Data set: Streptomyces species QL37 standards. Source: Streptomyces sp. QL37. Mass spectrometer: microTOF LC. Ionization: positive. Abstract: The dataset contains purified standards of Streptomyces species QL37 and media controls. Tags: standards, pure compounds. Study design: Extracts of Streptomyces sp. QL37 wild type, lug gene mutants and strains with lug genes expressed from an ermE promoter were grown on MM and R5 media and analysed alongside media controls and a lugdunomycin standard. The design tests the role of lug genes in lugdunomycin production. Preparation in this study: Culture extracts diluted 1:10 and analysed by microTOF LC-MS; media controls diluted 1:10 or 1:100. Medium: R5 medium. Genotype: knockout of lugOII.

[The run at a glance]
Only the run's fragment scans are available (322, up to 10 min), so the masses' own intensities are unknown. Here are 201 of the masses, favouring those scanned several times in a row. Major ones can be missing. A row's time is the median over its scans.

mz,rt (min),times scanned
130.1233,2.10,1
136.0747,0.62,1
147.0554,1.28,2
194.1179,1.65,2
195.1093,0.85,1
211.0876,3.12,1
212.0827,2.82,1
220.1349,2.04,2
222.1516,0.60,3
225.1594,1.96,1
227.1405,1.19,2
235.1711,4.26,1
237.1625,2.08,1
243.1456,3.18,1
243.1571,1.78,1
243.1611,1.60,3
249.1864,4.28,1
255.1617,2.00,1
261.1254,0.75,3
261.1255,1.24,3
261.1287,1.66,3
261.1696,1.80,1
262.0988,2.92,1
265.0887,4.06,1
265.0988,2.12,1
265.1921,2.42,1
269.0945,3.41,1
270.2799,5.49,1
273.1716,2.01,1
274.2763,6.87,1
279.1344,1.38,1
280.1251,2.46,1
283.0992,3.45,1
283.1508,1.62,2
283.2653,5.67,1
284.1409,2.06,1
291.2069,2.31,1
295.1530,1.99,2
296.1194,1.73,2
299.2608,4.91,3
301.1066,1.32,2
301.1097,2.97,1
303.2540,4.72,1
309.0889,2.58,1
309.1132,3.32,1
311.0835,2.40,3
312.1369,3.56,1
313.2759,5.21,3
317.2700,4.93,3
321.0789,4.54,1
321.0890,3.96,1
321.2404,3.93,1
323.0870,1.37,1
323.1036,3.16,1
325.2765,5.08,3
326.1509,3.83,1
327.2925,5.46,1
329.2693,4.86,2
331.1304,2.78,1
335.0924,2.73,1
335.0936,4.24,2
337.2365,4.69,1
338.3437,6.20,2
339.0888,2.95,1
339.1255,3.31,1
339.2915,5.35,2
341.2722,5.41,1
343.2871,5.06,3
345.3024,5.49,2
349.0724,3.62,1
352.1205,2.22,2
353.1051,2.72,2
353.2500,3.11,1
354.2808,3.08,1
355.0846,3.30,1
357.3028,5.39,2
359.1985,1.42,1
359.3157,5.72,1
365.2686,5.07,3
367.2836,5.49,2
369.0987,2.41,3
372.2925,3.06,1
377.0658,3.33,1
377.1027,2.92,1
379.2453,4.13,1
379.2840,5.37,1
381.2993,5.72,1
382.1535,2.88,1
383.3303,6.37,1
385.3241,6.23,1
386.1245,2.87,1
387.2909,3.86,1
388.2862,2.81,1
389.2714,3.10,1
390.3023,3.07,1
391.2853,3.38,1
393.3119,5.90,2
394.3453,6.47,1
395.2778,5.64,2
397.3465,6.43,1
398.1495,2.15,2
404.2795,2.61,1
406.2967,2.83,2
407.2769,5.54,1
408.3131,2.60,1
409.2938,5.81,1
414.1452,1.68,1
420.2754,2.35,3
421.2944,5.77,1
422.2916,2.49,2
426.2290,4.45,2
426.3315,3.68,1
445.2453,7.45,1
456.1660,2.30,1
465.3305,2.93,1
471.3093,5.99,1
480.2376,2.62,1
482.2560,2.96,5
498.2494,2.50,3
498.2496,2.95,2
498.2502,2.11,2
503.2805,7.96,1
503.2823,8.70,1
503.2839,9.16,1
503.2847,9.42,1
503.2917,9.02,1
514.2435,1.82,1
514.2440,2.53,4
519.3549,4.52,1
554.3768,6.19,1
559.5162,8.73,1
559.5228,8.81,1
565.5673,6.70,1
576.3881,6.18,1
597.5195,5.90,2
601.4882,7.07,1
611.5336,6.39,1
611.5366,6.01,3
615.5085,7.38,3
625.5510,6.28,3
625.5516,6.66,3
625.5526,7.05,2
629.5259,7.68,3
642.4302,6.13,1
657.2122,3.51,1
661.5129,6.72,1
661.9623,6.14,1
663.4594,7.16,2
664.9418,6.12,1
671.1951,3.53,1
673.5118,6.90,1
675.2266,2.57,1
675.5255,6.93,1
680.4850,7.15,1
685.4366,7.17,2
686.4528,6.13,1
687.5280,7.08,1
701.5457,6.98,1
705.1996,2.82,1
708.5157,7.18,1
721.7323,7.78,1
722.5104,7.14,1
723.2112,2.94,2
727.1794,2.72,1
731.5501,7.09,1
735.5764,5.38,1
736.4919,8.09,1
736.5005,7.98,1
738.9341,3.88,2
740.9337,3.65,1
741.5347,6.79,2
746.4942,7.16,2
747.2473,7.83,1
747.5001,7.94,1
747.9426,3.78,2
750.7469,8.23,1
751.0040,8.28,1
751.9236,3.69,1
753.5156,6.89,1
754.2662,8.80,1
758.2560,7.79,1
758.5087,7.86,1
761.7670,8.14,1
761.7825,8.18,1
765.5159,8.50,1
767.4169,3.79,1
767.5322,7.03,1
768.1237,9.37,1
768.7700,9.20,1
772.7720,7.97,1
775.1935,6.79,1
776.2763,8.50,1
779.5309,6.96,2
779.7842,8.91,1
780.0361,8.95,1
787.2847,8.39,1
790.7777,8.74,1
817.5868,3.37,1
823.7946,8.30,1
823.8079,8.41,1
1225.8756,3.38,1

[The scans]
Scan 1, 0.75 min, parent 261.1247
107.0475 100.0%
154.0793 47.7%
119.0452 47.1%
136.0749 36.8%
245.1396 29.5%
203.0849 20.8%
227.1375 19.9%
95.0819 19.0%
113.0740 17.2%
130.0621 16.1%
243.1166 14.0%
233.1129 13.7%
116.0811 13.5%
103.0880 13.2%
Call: [M+H]+ of C14H16N2O3; a weak lead is cyclo(tyrosyl-prolyl), O=C1NC(Cc2ccc(O)cc2)C(=O)N2CCCC12 or something close to it. (p = 0.68).
Candidates for C14H16N2O3 [M+H]+, with the chance of each:
- cyclo(tyrosyl-prolyl), O=C1NC(Cc2ccc(O)cc2)C(=O)N2CCCC12: 0.36
- not listed: 0.64
Peak formulas, by exact mass:
- 136.0749 C8H10NO+
- 119.0452 C3H7N2O3+
- 107.0475 C7H7O+
- 103.0880 C4H11N2O+

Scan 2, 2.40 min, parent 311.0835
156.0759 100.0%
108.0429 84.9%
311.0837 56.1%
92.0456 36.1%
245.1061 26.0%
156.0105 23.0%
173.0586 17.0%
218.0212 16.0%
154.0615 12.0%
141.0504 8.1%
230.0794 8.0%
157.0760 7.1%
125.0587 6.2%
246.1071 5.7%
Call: [M+H]+ of Sulfadimethoxine (C12H14N4O4S); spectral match. COc1cc(NS(=O)(=O)c2ccc(N)cc2)nc(OC)n1. Belongs to Benzenoids > Benzene and substituted derivatives.
Peak formulas, by exact mass:
- 311.0837 C12H15N4O4S+ (precursor)
- 245.1061 C12H13N4O2+
- 156.0759 C6H10N3O2+
- 156.0105 C6H6NO2S+
- 154.0615 C6H8N3O2+
- 125.0587 C7H9O2+

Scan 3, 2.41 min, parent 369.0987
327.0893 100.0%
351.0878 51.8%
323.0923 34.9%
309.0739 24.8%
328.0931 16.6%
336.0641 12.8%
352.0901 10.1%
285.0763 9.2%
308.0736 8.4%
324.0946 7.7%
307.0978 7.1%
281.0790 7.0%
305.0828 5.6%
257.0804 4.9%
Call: C20H17O7+; most likely C20H16O7 as [M+H]+. No structure assigned. (p = 0.89).
Peak formulas, by exact mass:
- 351.0878 C20H15O6+
- 327.0893 C18H15O6+
- 323.0923 C19H15O5+
- 309.0739 C18H13O5+
- 307.0978 C19H15O4+
- 305.0828 C19H13O4+
- 285.0763 C16H13O5+
- 281.0790 C17H13O4+
- 257.0804 C15H13O4+

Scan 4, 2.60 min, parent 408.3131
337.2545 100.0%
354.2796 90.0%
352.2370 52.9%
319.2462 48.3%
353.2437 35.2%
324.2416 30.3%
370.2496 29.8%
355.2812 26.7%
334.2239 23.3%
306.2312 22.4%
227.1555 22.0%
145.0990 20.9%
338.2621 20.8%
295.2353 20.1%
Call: [M+H]+ of C24H41NO4; a weak lead is CC(CCC(N)=O)C1CCC2C3C(O)CC4CC(O)CCC4(C)C3CC(O)C12C or something close to it.

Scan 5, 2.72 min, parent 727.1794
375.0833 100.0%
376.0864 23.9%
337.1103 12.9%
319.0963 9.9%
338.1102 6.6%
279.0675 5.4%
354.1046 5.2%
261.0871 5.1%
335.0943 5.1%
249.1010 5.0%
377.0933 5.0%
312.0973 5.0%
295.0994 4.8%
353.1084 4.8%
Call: [2M+Na]+ of C20H16O6; probably COc1cccc2c1C(=O)c1c(O)cc3c(c1C2=O)C(=O)CC(C)(O)C3 or a near isomer. (p = 0.84). Likely class: Angucyclines. Another ion of the same compound would help confirm this.
Peak formulas, by exact mass:
- 261.0871 C16H14NaO2+

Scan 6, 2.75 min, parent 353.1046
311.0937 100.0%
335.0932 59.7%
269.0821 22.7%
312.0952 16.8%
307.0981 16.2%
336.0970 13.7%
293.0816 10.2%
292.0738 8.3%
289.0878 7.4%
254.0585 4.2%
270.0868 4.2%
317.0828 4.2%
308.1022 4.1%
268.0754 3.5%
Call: Elutes with scan 5, and together they fit one molecule, C20H16O6, as [2M+Na]+ there and [M+H]+ here. Going by this scan only: Level 2: 3,6-dihydroxy-8-methoxy-3-methyl-2,4-dihydrobenzo[a]anthracene-1,7,12-trione | C20H16O6 | [M+H]+ | c12c(OC)cccc1C(=O)c1c(c(O)cc3c1C(=O)CC(C)(O)C3)C2=O. (Phenylpropanoids and polyketides / Angucyclines).
Peak formulas, by exact mass:
- 335.0932 C20H15O5+
- 317.0828 C20H13O4+
- 311.0937 C18H15O5+
- 307.0981 C19H15O4+
- 293.0816 C18H13O4+
- 289.0878 C19H13O3+
- 269.0821 C16H13O4+

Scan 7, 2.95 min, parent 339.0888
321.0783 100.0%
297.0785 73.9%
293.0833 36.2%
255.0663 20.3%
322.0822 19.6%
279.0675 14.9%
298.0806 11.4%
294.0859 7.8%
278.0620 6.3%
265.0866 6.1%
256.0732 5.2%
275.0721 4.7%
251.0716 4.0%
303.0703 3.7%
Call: Neutral formula C19H14O6 ([M+H]+); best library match Rabelomycin, SMILES CC1(O)CC(=O)c2c(cc(O)c3c2C(=O)c2cccc(O)c2C3=O)C1. Compound class: Angucyclines.
Peak formulas, by exact mass:
- 321.0783 C19H13O5+
- 297.0785 C17H13O5+
- 293.0833 C18H13O4+
- 279.0675 C17H11O4+
- 275.0721 C18H11O3+
- 265.0866 C17H13O3+
- 255.0663 C15H11O4+
- 251.0716 C16H11O3+

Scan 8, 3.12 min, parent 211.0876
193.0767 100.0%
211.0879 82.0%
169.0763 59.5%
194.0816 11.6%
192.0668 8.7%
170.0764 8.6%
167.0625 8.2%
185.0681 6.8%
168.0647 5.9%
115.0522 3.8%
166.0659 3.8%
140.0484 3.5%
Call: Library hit: 1-acetyl beta carboline; C13H10N2O; [M+H]+; CC(=O)c1nccc2c1[nH]c1ccccc12. Class: Alkaloids and derivatives / Harmala alkaloids.
Peak formulas, by exact mass:
- 211.0879 C13H11N2O+ (precursor)
- 193.0767 C13H9N2+
- 169.0763 C11H9N2+
- 166.0659 C12H8N+

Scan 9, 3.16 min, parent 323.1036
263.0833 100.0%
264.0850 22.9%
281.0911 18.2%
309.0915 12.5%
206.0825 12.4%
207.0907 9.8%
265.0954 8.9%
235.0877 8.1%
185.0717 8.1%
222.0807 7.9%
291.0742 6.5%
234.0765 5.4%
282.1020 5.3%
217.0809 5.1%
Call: [M+H]+ of C18H14N2O4; best candidate, uncertain: COC(=O)c1cc2c([nH]c3ccccc32)c(-c2ccc(CO)o2)n1. (p = 0.59).
Candidates for C18H14N2O4 [M+H]+, with the chance of each:
- COC(=O)c1cc2c([nH]c3ccccc32)c(-c2ccc(CO)o2)n1: 0.59
- not listed: 0.41
Peak formulas, by exact mass:
- 291.0742 C17H11N2O3+
- 281.0911 C16H13N2O3+
- 265.0954 C16H13N2O2+
- 263.0833 C16H11N2O2+
- 235.0877 C15H11N2O+
- 234.0765 C12H12NO4+
- 207.0907 C14H11N2+
- 185.0717 C11H9N2O+

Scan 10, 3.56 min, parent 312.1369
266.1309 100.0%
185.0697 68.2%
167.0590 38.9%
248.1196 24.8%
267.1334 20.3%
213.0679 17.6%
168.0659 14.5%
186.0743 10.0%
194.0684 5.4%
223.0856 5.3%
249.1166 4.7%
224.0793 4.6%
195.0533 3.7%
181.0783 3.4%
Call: [M+H]+ of C17H17N3O3; best candidate, uncertain: CC(C)C(NC(=O)c1cc2c(cn1)[nH]c1ccccc12)C(=O)O. (p = 0.57).
Candidates for C17H17N3O3 [M+H]+, with the chance of each:
- CC(C)C(NC(=O)c1cc2c(cn1)[nH]c1ccccc12)C(=O)O: 0.57
- CC(C)C(NC(=O)c1nccc2c1[nH]c1ccccc12)C(=O)O (in silico): 0.05
- not listed: 0.38
Peak formulas, by exact mass:
- 266.1309 C16H16N3O+
- 248.1196 C16H14N3+
- 224.0793 C13H10N3O+
- 223.0856 C14H11N2O+
- 213.0679 C12H9N2O2+
- 185.0697 C11H9N2O+
- 168.0659 C8H10NO3+
- 167.0590 C11H7N2+

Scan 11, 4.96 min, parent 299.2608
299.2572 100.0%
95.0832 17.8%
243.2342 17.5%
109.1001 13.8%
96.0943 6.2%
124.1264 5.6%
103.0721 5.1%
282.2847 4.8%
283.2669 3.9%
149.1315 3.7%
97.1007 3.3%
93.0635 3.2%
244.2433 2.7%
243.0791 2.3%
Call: C18H35O3+; most likely C18H34O3 as [M+H]+. No structure assigned. A better scan would help confirm this. (p = 0.75).
Peak formulas, by exact mass:
- 299.2572 C18H35O3+ (precursor)
- 243.2342 C15H31O2+
- 149.1315 C11H17+
- 109.1001 C8H13+
- 97.1007 C7H13+

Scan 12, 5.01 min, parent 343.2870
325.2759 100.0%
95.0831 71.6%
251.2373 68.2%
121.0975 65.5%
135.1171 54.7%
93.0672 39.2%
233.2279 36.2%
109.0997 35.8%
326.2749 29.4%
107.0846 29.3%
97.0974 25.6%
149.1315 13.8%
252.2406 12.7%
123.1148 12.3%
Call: [M+H]+ of MG 17:1, C20H38O4. (p = 0.94).
Peak formulas, by exact mass:
- 325.2759 C20H37O3+
- 251.2373 C17H31O+
- 233.2279 C17H29+
- 149.1315 C11H17+
- 135.1171 C10H15+
- 109.0997 C8H13+
- 107.0846 C8H11+

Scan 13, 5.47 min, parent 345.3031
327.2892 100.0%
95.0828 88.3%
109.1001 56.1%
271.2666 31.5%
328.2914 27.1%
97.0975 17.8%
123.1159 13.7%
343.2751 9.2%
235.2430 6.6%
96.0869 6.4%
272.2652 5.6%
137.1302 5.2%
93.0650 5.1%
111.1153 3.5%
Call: Likely the lipid MG 17:0 (C20H40O4, [M+H]+). (p = 0.73).
Peak formulas, by exact mass:
- 327.2892 C20H39O3+
- 235.2430 C17H31+
- 123.1159 C9H15+
- 109.1001 C8H13+

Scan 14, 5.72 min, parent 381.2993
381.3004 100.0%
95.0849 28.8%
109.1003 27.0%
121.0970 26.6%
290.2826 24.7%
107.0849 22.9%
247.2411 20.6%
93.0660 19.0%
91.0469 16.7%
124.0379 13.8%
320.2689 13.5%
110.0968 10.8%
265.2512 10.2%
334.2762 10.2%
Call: A weak lead: MG 18:0, C21H42O4, [M+Na]+. Another ion of the same compound would help confirm this. (p = 0.56)

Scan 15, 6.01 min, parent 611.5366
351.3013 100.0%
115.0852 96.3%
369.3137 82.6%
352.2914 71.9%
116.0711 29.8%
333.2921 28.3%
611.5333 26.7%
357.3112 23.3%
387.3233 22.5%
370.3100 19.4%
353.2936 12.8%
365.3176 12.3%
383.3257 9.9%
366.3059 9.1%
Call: C36H71N2O5+; most likely C36H70N2O5 as [M+H]+. No structure assigned. (p = 0.97). Likely class: Carboxylic acids and derivatives.
Candidates for C36H70N2O5 [M+H]+, with the chance of each:
- CCCCCCCCCCCCCC(CC(=O)NC(CCCN)C(=O)O)OC(=O)CCCCCCCCCCCC(C)C (in silico): 0.08
- CCCCCCCCCCCCCCC(=O)OC(CCCCCCCCCCCCC)CC(=O)NC(CCCN)C(=O)O (in silico): 0.03
- CC(C)CCCCCCCCCCCC(=O)OC(CCCCCCCCCCC(C)C)CC(=O)NC(CCCN)C(=O)O (in silico): 0.03
- not listed: 0.86
Peak formulas, by exact mass:
- 611.5333 C36H71N2O5+ (precursor)
- 387.3233 C21H43N2O4+
- 383.3257 C22H43N2O3+
- 369.3137 C21H41N2O3+
- 365.3176 C22H41N2O2+
- 357.3112 C20H41N2O3+
- 351.3013 C21H39N2O2+
- 333.2921 C21H37N2O+
- 116.0711 C5H10NO2+
- 115.0852 C5H11N2O+

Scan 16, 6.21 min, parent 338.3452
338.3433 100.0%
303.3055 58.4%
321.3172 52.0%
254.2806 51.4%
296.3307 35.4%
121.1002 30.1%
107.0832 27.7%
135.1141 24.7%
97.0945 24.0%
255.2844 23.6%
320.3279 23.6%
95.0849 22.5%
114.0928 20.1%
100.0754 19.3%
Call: Likely the lipid FA 22:1 amide (C22H43NO, [M+H]+). (p = 0.76).
Peak formulas, by exact mass:
- 338.3433 C22H44NO+ (precursor)
- 321.3172 C22H41O+
- 320.3279 C22H42N+
- 303.3055 C22H39+
- 296.3307 C20H42N+
- 121.1002 C9H13+
- 114.0928 C6H12NO+
- 100.0754 C5H10NO+
- 95.0849 C7H11+

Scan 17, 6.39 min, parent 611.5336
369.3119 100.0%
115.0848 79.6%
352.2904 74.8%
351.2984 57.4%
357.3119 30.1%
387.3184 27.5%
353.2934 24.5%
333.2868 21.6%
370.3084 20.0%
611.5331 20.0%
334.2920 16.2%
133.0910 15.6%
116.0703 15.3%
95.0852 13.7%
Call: [M+H]+ of C36H70N2O5; a weak lead is NAOrn 15:0/16:0, CCCCCCCCCCCCCCC(=O)OC(CCCCCCCC)CCCCCCC(=O)NC(CCCN)C(=O)O or something close to it. (p = 0.56).
Peak formulas, by exact mass:
- 611.5331 C36H71N2O5+ (precursor)
- 387.3184 C21H43N2O4+
- 369.3119 C21H41N2O3+
- 357.3119 C20H41N2O3+
- 351.2984 C21H39N2O2+
- 334.2920 C18H40NO4+
- 116.0703 C5H10NO2+
- 115.0848 C5H11N2O+
- 95.0852 C7H11+

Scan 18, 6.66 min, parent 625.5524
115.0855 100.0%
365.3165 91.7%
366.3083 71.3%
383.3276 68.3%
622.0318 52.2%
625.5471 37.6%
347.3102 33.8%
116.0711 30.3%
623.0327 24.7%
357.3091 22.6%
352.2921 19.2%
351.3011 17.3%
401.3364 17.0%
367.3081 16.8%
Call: C37H73N2O5+; most likely C37H72N2O5 as [M+H]+. No structure assigned. (p = 0.96). Likely class: Carboxylic acids and derivatives.
Candidates for C37H72N2O5 [M+H]+, with the chance of each:
- Ornithine-containing lipid, CC(C)CCCCCCCCCCCC(=O)OC(CCCCCCCCCCCC(C)C)CC(=O)NC(CCCN)C(=O)O: 0.19
- not listed: 0.81
Peak formulas, by exact mass:
- 625.5471 C37H73N2O5+ (precursor)
- 401.3364 C22H45N2O4+
- 383.3276 C22H43N2O3+
- 365.3165 C22H41N2O2+
- 357.3091 C20H41N2O3+
- 351.3011 C21H39N2O2+
- 116.0711 C5H10NO2+
- 115.0855 C5H11N2O+

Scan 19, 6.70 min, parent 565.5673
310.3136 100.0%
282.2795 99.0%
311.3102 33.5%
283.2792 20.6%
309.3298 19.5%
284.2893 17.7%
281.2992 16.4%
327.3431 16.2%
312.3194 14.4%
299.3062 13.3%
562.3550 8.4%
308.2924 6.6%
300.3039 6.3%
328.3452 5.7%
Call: [M+H]+ of C36H72N2O2; probably N-[2-(hexadecanoylamino)ethyl]octadecanamide, CCCCCCCCCCCCCCCCCC(=O)NCCNC(=O)CCCCCCCCCCCCCCC or a near isomer. (p = 0.72).
Peak formulas, by exact mass:
- 310.3136 C20H40NO+
- 309.3298 C20H41N2+
- 308.2924 C20H38NO+
- 299.3062 C18H39N2O+
- 282.2795 C18H36NO+

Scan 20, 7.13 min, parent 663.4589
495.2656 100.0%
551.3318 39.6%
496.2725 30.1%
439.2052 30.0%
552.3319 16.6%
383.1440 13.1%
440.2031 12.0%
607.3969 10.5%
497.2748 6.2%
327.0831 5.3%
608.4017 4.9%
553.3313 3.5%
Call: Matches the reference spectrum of Tris(2,4-di-tert-butylphenyl)phosphate. Formula C42H63O4P, ion [M+H]+, structure CC(C)(C)c1ccc(OP(=O)(Oc2ccc(C(C)(C)C)cc2C(C)(C)C)Oc2ccc(C(C)(C)C)cc2C(C)(C)C)c(C(C)(C)C)c1. Belongs to Organic acids and derivatives > Organic phosphoric acids and derivatives.
Peak formulas, by exact mass:
- 607.3969 C38H56O4P+
- 551.3318 C34H48O4P+
- 495.2656 C30H40O4P+
- 439.2052 C26H32O4P+
- 383.1440 C22H24O4P+

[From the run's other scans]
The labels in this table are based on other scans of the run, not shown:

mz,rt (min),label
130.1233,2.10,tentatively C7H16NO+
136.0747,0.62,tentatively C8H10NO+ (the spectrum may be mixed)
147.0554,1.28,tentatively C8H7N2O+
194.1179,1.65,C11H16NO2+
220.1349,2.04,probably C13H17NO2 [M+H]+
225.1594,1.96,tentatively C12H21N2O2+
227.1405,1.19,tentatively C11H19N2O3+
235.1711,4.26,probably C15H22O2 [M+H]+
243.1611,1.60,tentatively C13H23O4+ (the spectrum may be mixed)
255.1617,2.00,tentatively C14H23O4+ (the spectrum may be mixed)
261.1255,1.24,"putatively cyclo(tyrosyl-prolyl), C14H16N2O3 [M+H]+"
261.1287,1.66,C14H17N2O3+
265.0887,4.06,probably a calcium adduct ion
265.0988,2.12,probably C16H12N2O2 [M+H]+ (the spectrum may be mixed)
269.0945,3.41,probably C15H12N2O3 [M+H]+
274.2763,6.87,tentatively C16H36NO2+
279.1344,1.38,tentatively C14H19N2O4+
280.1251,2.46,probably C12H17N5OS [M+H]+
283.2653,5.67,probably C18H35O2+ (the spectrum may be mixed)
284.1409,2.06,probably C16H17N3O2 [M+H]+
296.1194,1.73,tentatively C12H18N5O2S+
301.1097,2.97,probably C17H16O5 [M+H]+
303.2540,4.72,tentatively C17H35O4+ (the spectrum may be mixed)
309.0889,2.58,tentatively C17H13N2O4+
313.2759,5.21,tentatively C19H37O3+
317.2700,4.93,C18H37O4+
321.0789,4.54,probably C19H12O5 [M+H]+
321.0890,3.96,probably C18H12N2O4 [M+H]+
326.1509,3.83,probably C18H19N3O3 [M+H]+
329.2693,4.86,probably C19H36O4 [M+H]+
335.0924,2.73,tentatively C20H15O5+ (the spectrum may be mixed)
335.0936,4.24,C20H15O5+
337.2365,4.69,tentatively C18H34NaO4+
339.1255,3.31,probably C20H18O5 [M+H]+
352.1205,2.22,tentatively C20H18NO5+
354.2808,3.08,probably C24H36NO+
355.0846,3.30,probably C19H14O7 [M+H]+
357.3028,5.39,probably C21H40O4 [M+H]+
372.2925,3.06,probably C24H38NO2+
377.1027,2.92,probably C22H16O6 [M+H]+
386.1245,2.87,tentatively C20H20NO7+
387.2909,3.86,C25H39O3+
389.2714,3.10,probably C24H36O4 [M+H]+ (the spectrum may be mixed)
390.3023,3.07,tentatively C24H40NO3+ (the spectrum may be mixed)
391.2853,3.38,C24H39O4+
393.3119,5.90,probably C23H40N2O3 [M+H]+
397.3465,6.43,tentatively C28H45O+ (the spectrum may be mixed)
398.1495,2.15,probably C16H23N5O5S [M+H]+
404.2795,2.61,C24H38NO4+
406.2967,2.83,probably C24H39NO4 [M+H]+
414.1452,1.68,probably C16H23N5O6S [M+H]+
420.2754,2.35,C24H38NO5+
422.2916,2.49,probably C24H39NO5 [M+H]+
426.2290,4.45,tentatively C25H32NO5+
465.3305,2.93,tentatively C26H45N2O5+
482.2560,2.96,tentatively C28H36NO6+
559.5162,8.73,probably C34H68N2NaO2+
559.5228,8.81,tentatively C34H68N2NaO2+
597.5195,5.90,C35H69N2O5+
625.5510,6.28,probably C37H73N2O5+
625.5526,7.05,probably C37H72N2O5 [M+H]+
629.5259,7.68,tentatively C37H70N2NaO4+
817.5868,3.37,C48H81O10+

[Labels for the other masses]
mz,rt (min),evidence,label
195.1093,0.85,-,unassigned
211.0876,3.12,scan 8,"putatively 1-acetyl beta carboline, C13H10N2O [M+H]+"
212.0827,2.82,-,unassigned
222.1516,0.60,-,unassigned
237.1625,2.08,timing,probably [M+NH4]+ of the molecule that gives 220.1349 (C13H17NO2)
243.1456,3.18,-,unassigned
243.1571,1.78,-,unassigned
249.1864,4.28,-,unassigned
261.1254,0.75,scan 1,"tentatively cyclo(tyrosyl-prolyl) or an isomer, C14H16N2O3 [M+H]+"
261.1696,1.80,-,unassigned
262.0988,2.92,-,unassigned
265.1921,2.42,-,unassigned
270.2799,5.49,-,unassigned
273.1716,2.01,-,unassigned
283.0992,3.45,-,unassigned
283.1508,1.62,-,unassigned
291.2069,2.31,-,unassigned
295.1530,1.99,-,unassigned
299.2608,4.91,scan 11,probably C18H34O3 [M+H]+
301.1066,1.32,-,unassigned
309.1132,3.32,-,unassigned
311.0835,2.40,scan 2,"putatively Sulfadimethoxine, C12H14N4O4S [M+H]+, often an added standard"
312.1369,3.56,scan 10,"tentatively CC(C)C(NC(=O)c1cc2c(cn1)[nH]c1ccccc12)C(=O)O, C17H17N3O3 [M+H]+"
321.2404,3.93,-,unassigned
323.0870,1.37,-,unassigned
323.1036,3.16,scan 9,"tentatively COC(=O)c1cc2c([nH]c3ccccc32)c(-c2ccc(CO)o2)n1, C18H14N2O4 [M+H]+"
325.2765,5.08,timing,probably [M+H-H2O]+ of the molecule that gives 343.2871 (MG 17:1)
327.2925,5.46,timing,probably [M+H-H2O]+ of the molecule that gives 345.3024 (likely MG 17:0)
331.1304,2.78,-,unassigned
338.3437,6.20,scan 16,"likely FA 22:1 amide, C22H43NO [M+H]+, usually a lab contaminant"
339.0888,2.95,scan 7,"putatively Rabelomycin, C19H14O6 [M+H]+"
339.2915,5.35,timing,probably [M+H-H2O]+ of the molecule that gives 357.3028 (C21H40O4)
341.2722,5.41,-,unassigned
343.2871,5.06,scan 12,"MG 17:1, C20H38O4 [M+H]+"
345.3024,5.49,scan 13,"likely MG 17:0, C20H40O4 [M+H]+"
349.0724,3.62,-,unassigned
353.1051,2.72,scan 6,"putatively 3,6-dihydroxy-8-methoxy-3-methyl-2,4-dihydrobenzo[a]anthracene-1,7,12-trione, C20H16O6 [M+H]+"
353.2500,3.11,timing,probably [M+H-2H2O]+ of the molecule that gives 389.2714 (C24H36O4)
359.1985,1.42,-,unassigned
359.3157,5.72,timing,probably [M+H]+ of the molecule that gives 381.2993 (tentatively MG 18:0)
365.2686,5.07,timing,probably [M+Na]+ of the molecule that gives 343.2871 (MG 17:1)
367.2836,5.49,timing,probably [M+Na]+ of the molecule that gives 345.3024 (likely MG 17:0)
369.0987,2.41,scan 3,probably C20H16O7 [M+H]+
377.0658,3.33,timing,probably [M+Na]+ of the molecule that gives 355.0846 (C19H14O7)
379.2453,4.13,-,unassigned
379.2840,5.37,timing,probably [M+Na]+ of the molecule that gives 357.3028 (C21H40O4)
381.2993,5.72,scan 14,"tentatively MG 18:0, C21H42O4 [M+Na]+"
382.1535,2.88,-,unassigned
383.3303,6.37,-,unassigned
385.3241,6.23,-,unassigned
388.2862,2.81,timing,probably [M+H-H2O]+ of the molecule that gives 406.2967 (C24H39NO4)
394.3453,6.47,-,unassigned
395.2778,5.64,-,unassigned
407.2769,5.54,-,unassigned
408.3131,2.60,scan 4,"tentatively CC(CCC(N)=O)C1CCC2C3C(O)CC4CC(O)CCC4(C)C3CC(O)C12C or an isomer, C24H41NO4 [M+H]+"
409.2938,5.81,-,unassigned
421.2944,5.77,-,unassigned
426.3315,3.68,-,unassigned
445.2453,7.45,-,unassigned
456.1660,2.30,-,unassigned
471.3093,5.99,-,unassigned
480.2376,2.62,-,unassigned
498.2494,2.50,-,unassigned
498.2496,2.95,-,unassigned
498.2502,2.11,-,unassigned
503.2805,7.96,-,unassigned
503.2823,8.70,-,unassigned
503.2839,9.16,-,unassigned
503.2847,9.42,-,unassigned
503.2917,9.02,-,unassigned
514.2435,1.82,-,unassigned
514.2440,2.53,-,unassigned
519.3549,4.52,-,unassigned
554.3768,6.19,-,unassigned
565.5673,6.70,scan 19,"likely N-[2-(hexadecanoylamino)ethyl]octadecanamide or an isomer, C36H72N2O2 [M+H]+, usually a lab contaminant"
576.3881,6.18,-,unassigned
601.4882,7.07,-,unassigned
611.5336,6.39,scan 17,"tentatively NAOrn 15:0/16:0 or an isomer, C36H70N2O5 [M+H]+"
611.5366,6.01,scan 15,probably C36H70N2O5 [M+H]+
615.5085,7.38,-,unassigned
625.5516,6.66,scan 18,probably C37H72N2O5 [M+H]+
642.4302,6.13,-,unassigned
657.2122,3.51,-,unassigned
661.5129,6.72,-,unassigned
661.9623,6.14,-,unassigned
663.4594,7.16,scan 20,"putatively Tris(2,4-di-tert-butylphenyl)phosphate, C42H63O4P [M+H]+, usually a lab contaminant"
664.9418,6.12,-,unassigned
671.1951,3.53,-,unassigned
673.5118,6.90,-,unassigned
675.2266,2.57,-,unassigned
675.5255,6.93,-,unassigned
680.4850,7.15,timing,"probably [M+NH4]+ of the molecule that gives 663.4594 (putatively Tris(2,4-di-tert-butylphenyl)phosphate), usually a lab contaminant"
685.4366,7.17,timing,"probably [M+Na]+ of the molecule that gives 663.4594 (putatively Tris(2,4-di-tert-butylphenyl)phosphate), usually a lab contaminant"
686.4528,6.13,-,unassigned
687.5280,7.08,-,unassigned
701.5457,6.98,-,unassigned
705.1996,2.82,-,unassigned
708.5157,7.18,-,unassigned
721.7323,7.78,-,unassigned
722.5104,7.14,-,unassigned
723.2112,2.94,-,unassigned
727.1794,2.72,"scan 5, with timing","likely COc1cccc2c1C(=O)c1c(O)cc3c(c1C2=O)C(=O)CC(C)(O)C3 or an isomer, C20H16O6 [2M+Na]+, though it may just be [2M+Na]+ of the molecule that gives 353.1051 (C20H16O6)"
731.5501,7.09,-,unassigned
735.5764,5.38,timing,probably [2M+Na]+ of the molecule that gives 357.3028 (C21H40O4)
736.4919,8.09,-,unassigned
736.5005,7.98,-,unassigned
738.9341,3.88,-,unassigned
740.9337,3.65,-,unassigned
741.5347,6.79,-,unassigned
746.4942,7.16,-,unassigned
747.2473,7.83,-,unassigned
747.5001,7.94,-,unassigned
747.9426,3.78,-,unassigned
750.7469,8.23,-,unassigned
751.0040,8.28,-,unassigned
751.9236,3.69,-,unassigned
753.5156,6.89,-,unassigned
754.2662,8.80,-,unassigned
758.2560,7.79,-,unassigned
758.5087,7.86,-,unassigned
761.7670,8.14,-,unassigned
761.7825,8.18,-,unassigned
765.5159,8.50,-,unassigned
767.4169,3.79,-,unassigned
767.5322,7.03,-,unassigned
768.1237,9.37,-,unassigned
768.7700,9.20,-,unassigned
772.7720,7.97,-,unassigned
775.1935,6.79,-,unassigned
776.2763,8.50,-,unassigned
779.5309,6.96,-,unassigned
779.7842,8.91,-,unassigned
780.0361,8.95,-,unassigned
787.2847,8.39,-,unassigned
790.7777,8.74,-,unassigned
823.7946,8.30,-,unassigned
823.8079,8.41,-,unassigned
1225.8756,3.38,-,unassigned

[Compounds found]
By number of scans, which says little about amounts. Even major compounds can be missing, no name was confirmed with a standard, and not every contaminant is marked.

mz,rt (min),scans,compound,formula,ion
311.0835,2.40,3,"putatively Sulfadimethoxine, often an added standard",C12H14N4O4S,[M+H]+
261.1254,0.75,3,tentatively cyclo(tyrosyl-prolyl) or an isomer,C14H16N2O3,[M+H]+
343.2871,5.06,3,MG 17:1,C20H38O4,[M+H]+
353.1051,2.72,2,"putatively 3,6-dihydroxy-8-methoxy-3-methyl-2,4-dihydrobenzo[a]anthracene-1,7,12-trione",C20H16O6,[M+H]+
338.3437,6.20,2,"likely FA 22:1 amide, usually a lab contaminant",C22H43NO,[M+H]+
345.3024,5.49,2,likely MG 17:0,C20H40O4,[M+H]+
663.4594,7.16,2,"putatively Tris(2,4-di-tert-butylphenyl)phosphate, usually a lab contaminant",C42H63O4P,[M+H]+
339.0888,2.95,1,putatively Rabelomycin,C19H14O6,[M+H]+
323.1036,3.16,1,tentatively COC(=O)c1cc2c([nH]c3ccccc32)c(-c2ccc(CO)o2)n1,C18H14N2O4,[M+H]+
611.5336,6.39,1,tentatively NAOrn 15:0/16:0 or an isomer,C36H70N2O5,[M+H]+
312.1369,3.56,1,tentatively CC(C)C(NC(=O)c1cc2c(cn1)[nH]c1ccccc12)C(=O)O,C17H17N3O3,[M+H]+
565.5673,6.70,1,"likely N-[2-(hexadecanoylamino)ethyl]octadecanamide or an isomer, usually a lab contaminant",C36H72N2O2,[M+H]+
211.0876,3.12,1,putatively 1-acetyl beta carboline,C13H10N2O,[M+H]+
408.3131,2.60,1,tentatively CC(CCC(N)=O)C1CCC2C3C(O)CC4CC(O)CCC4(C)C3CC(O)C12C or an isomer,C24H41NO4,[M+H]+
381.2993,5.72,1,tentatively MG 18:0,C21H42O4,[M+Na]+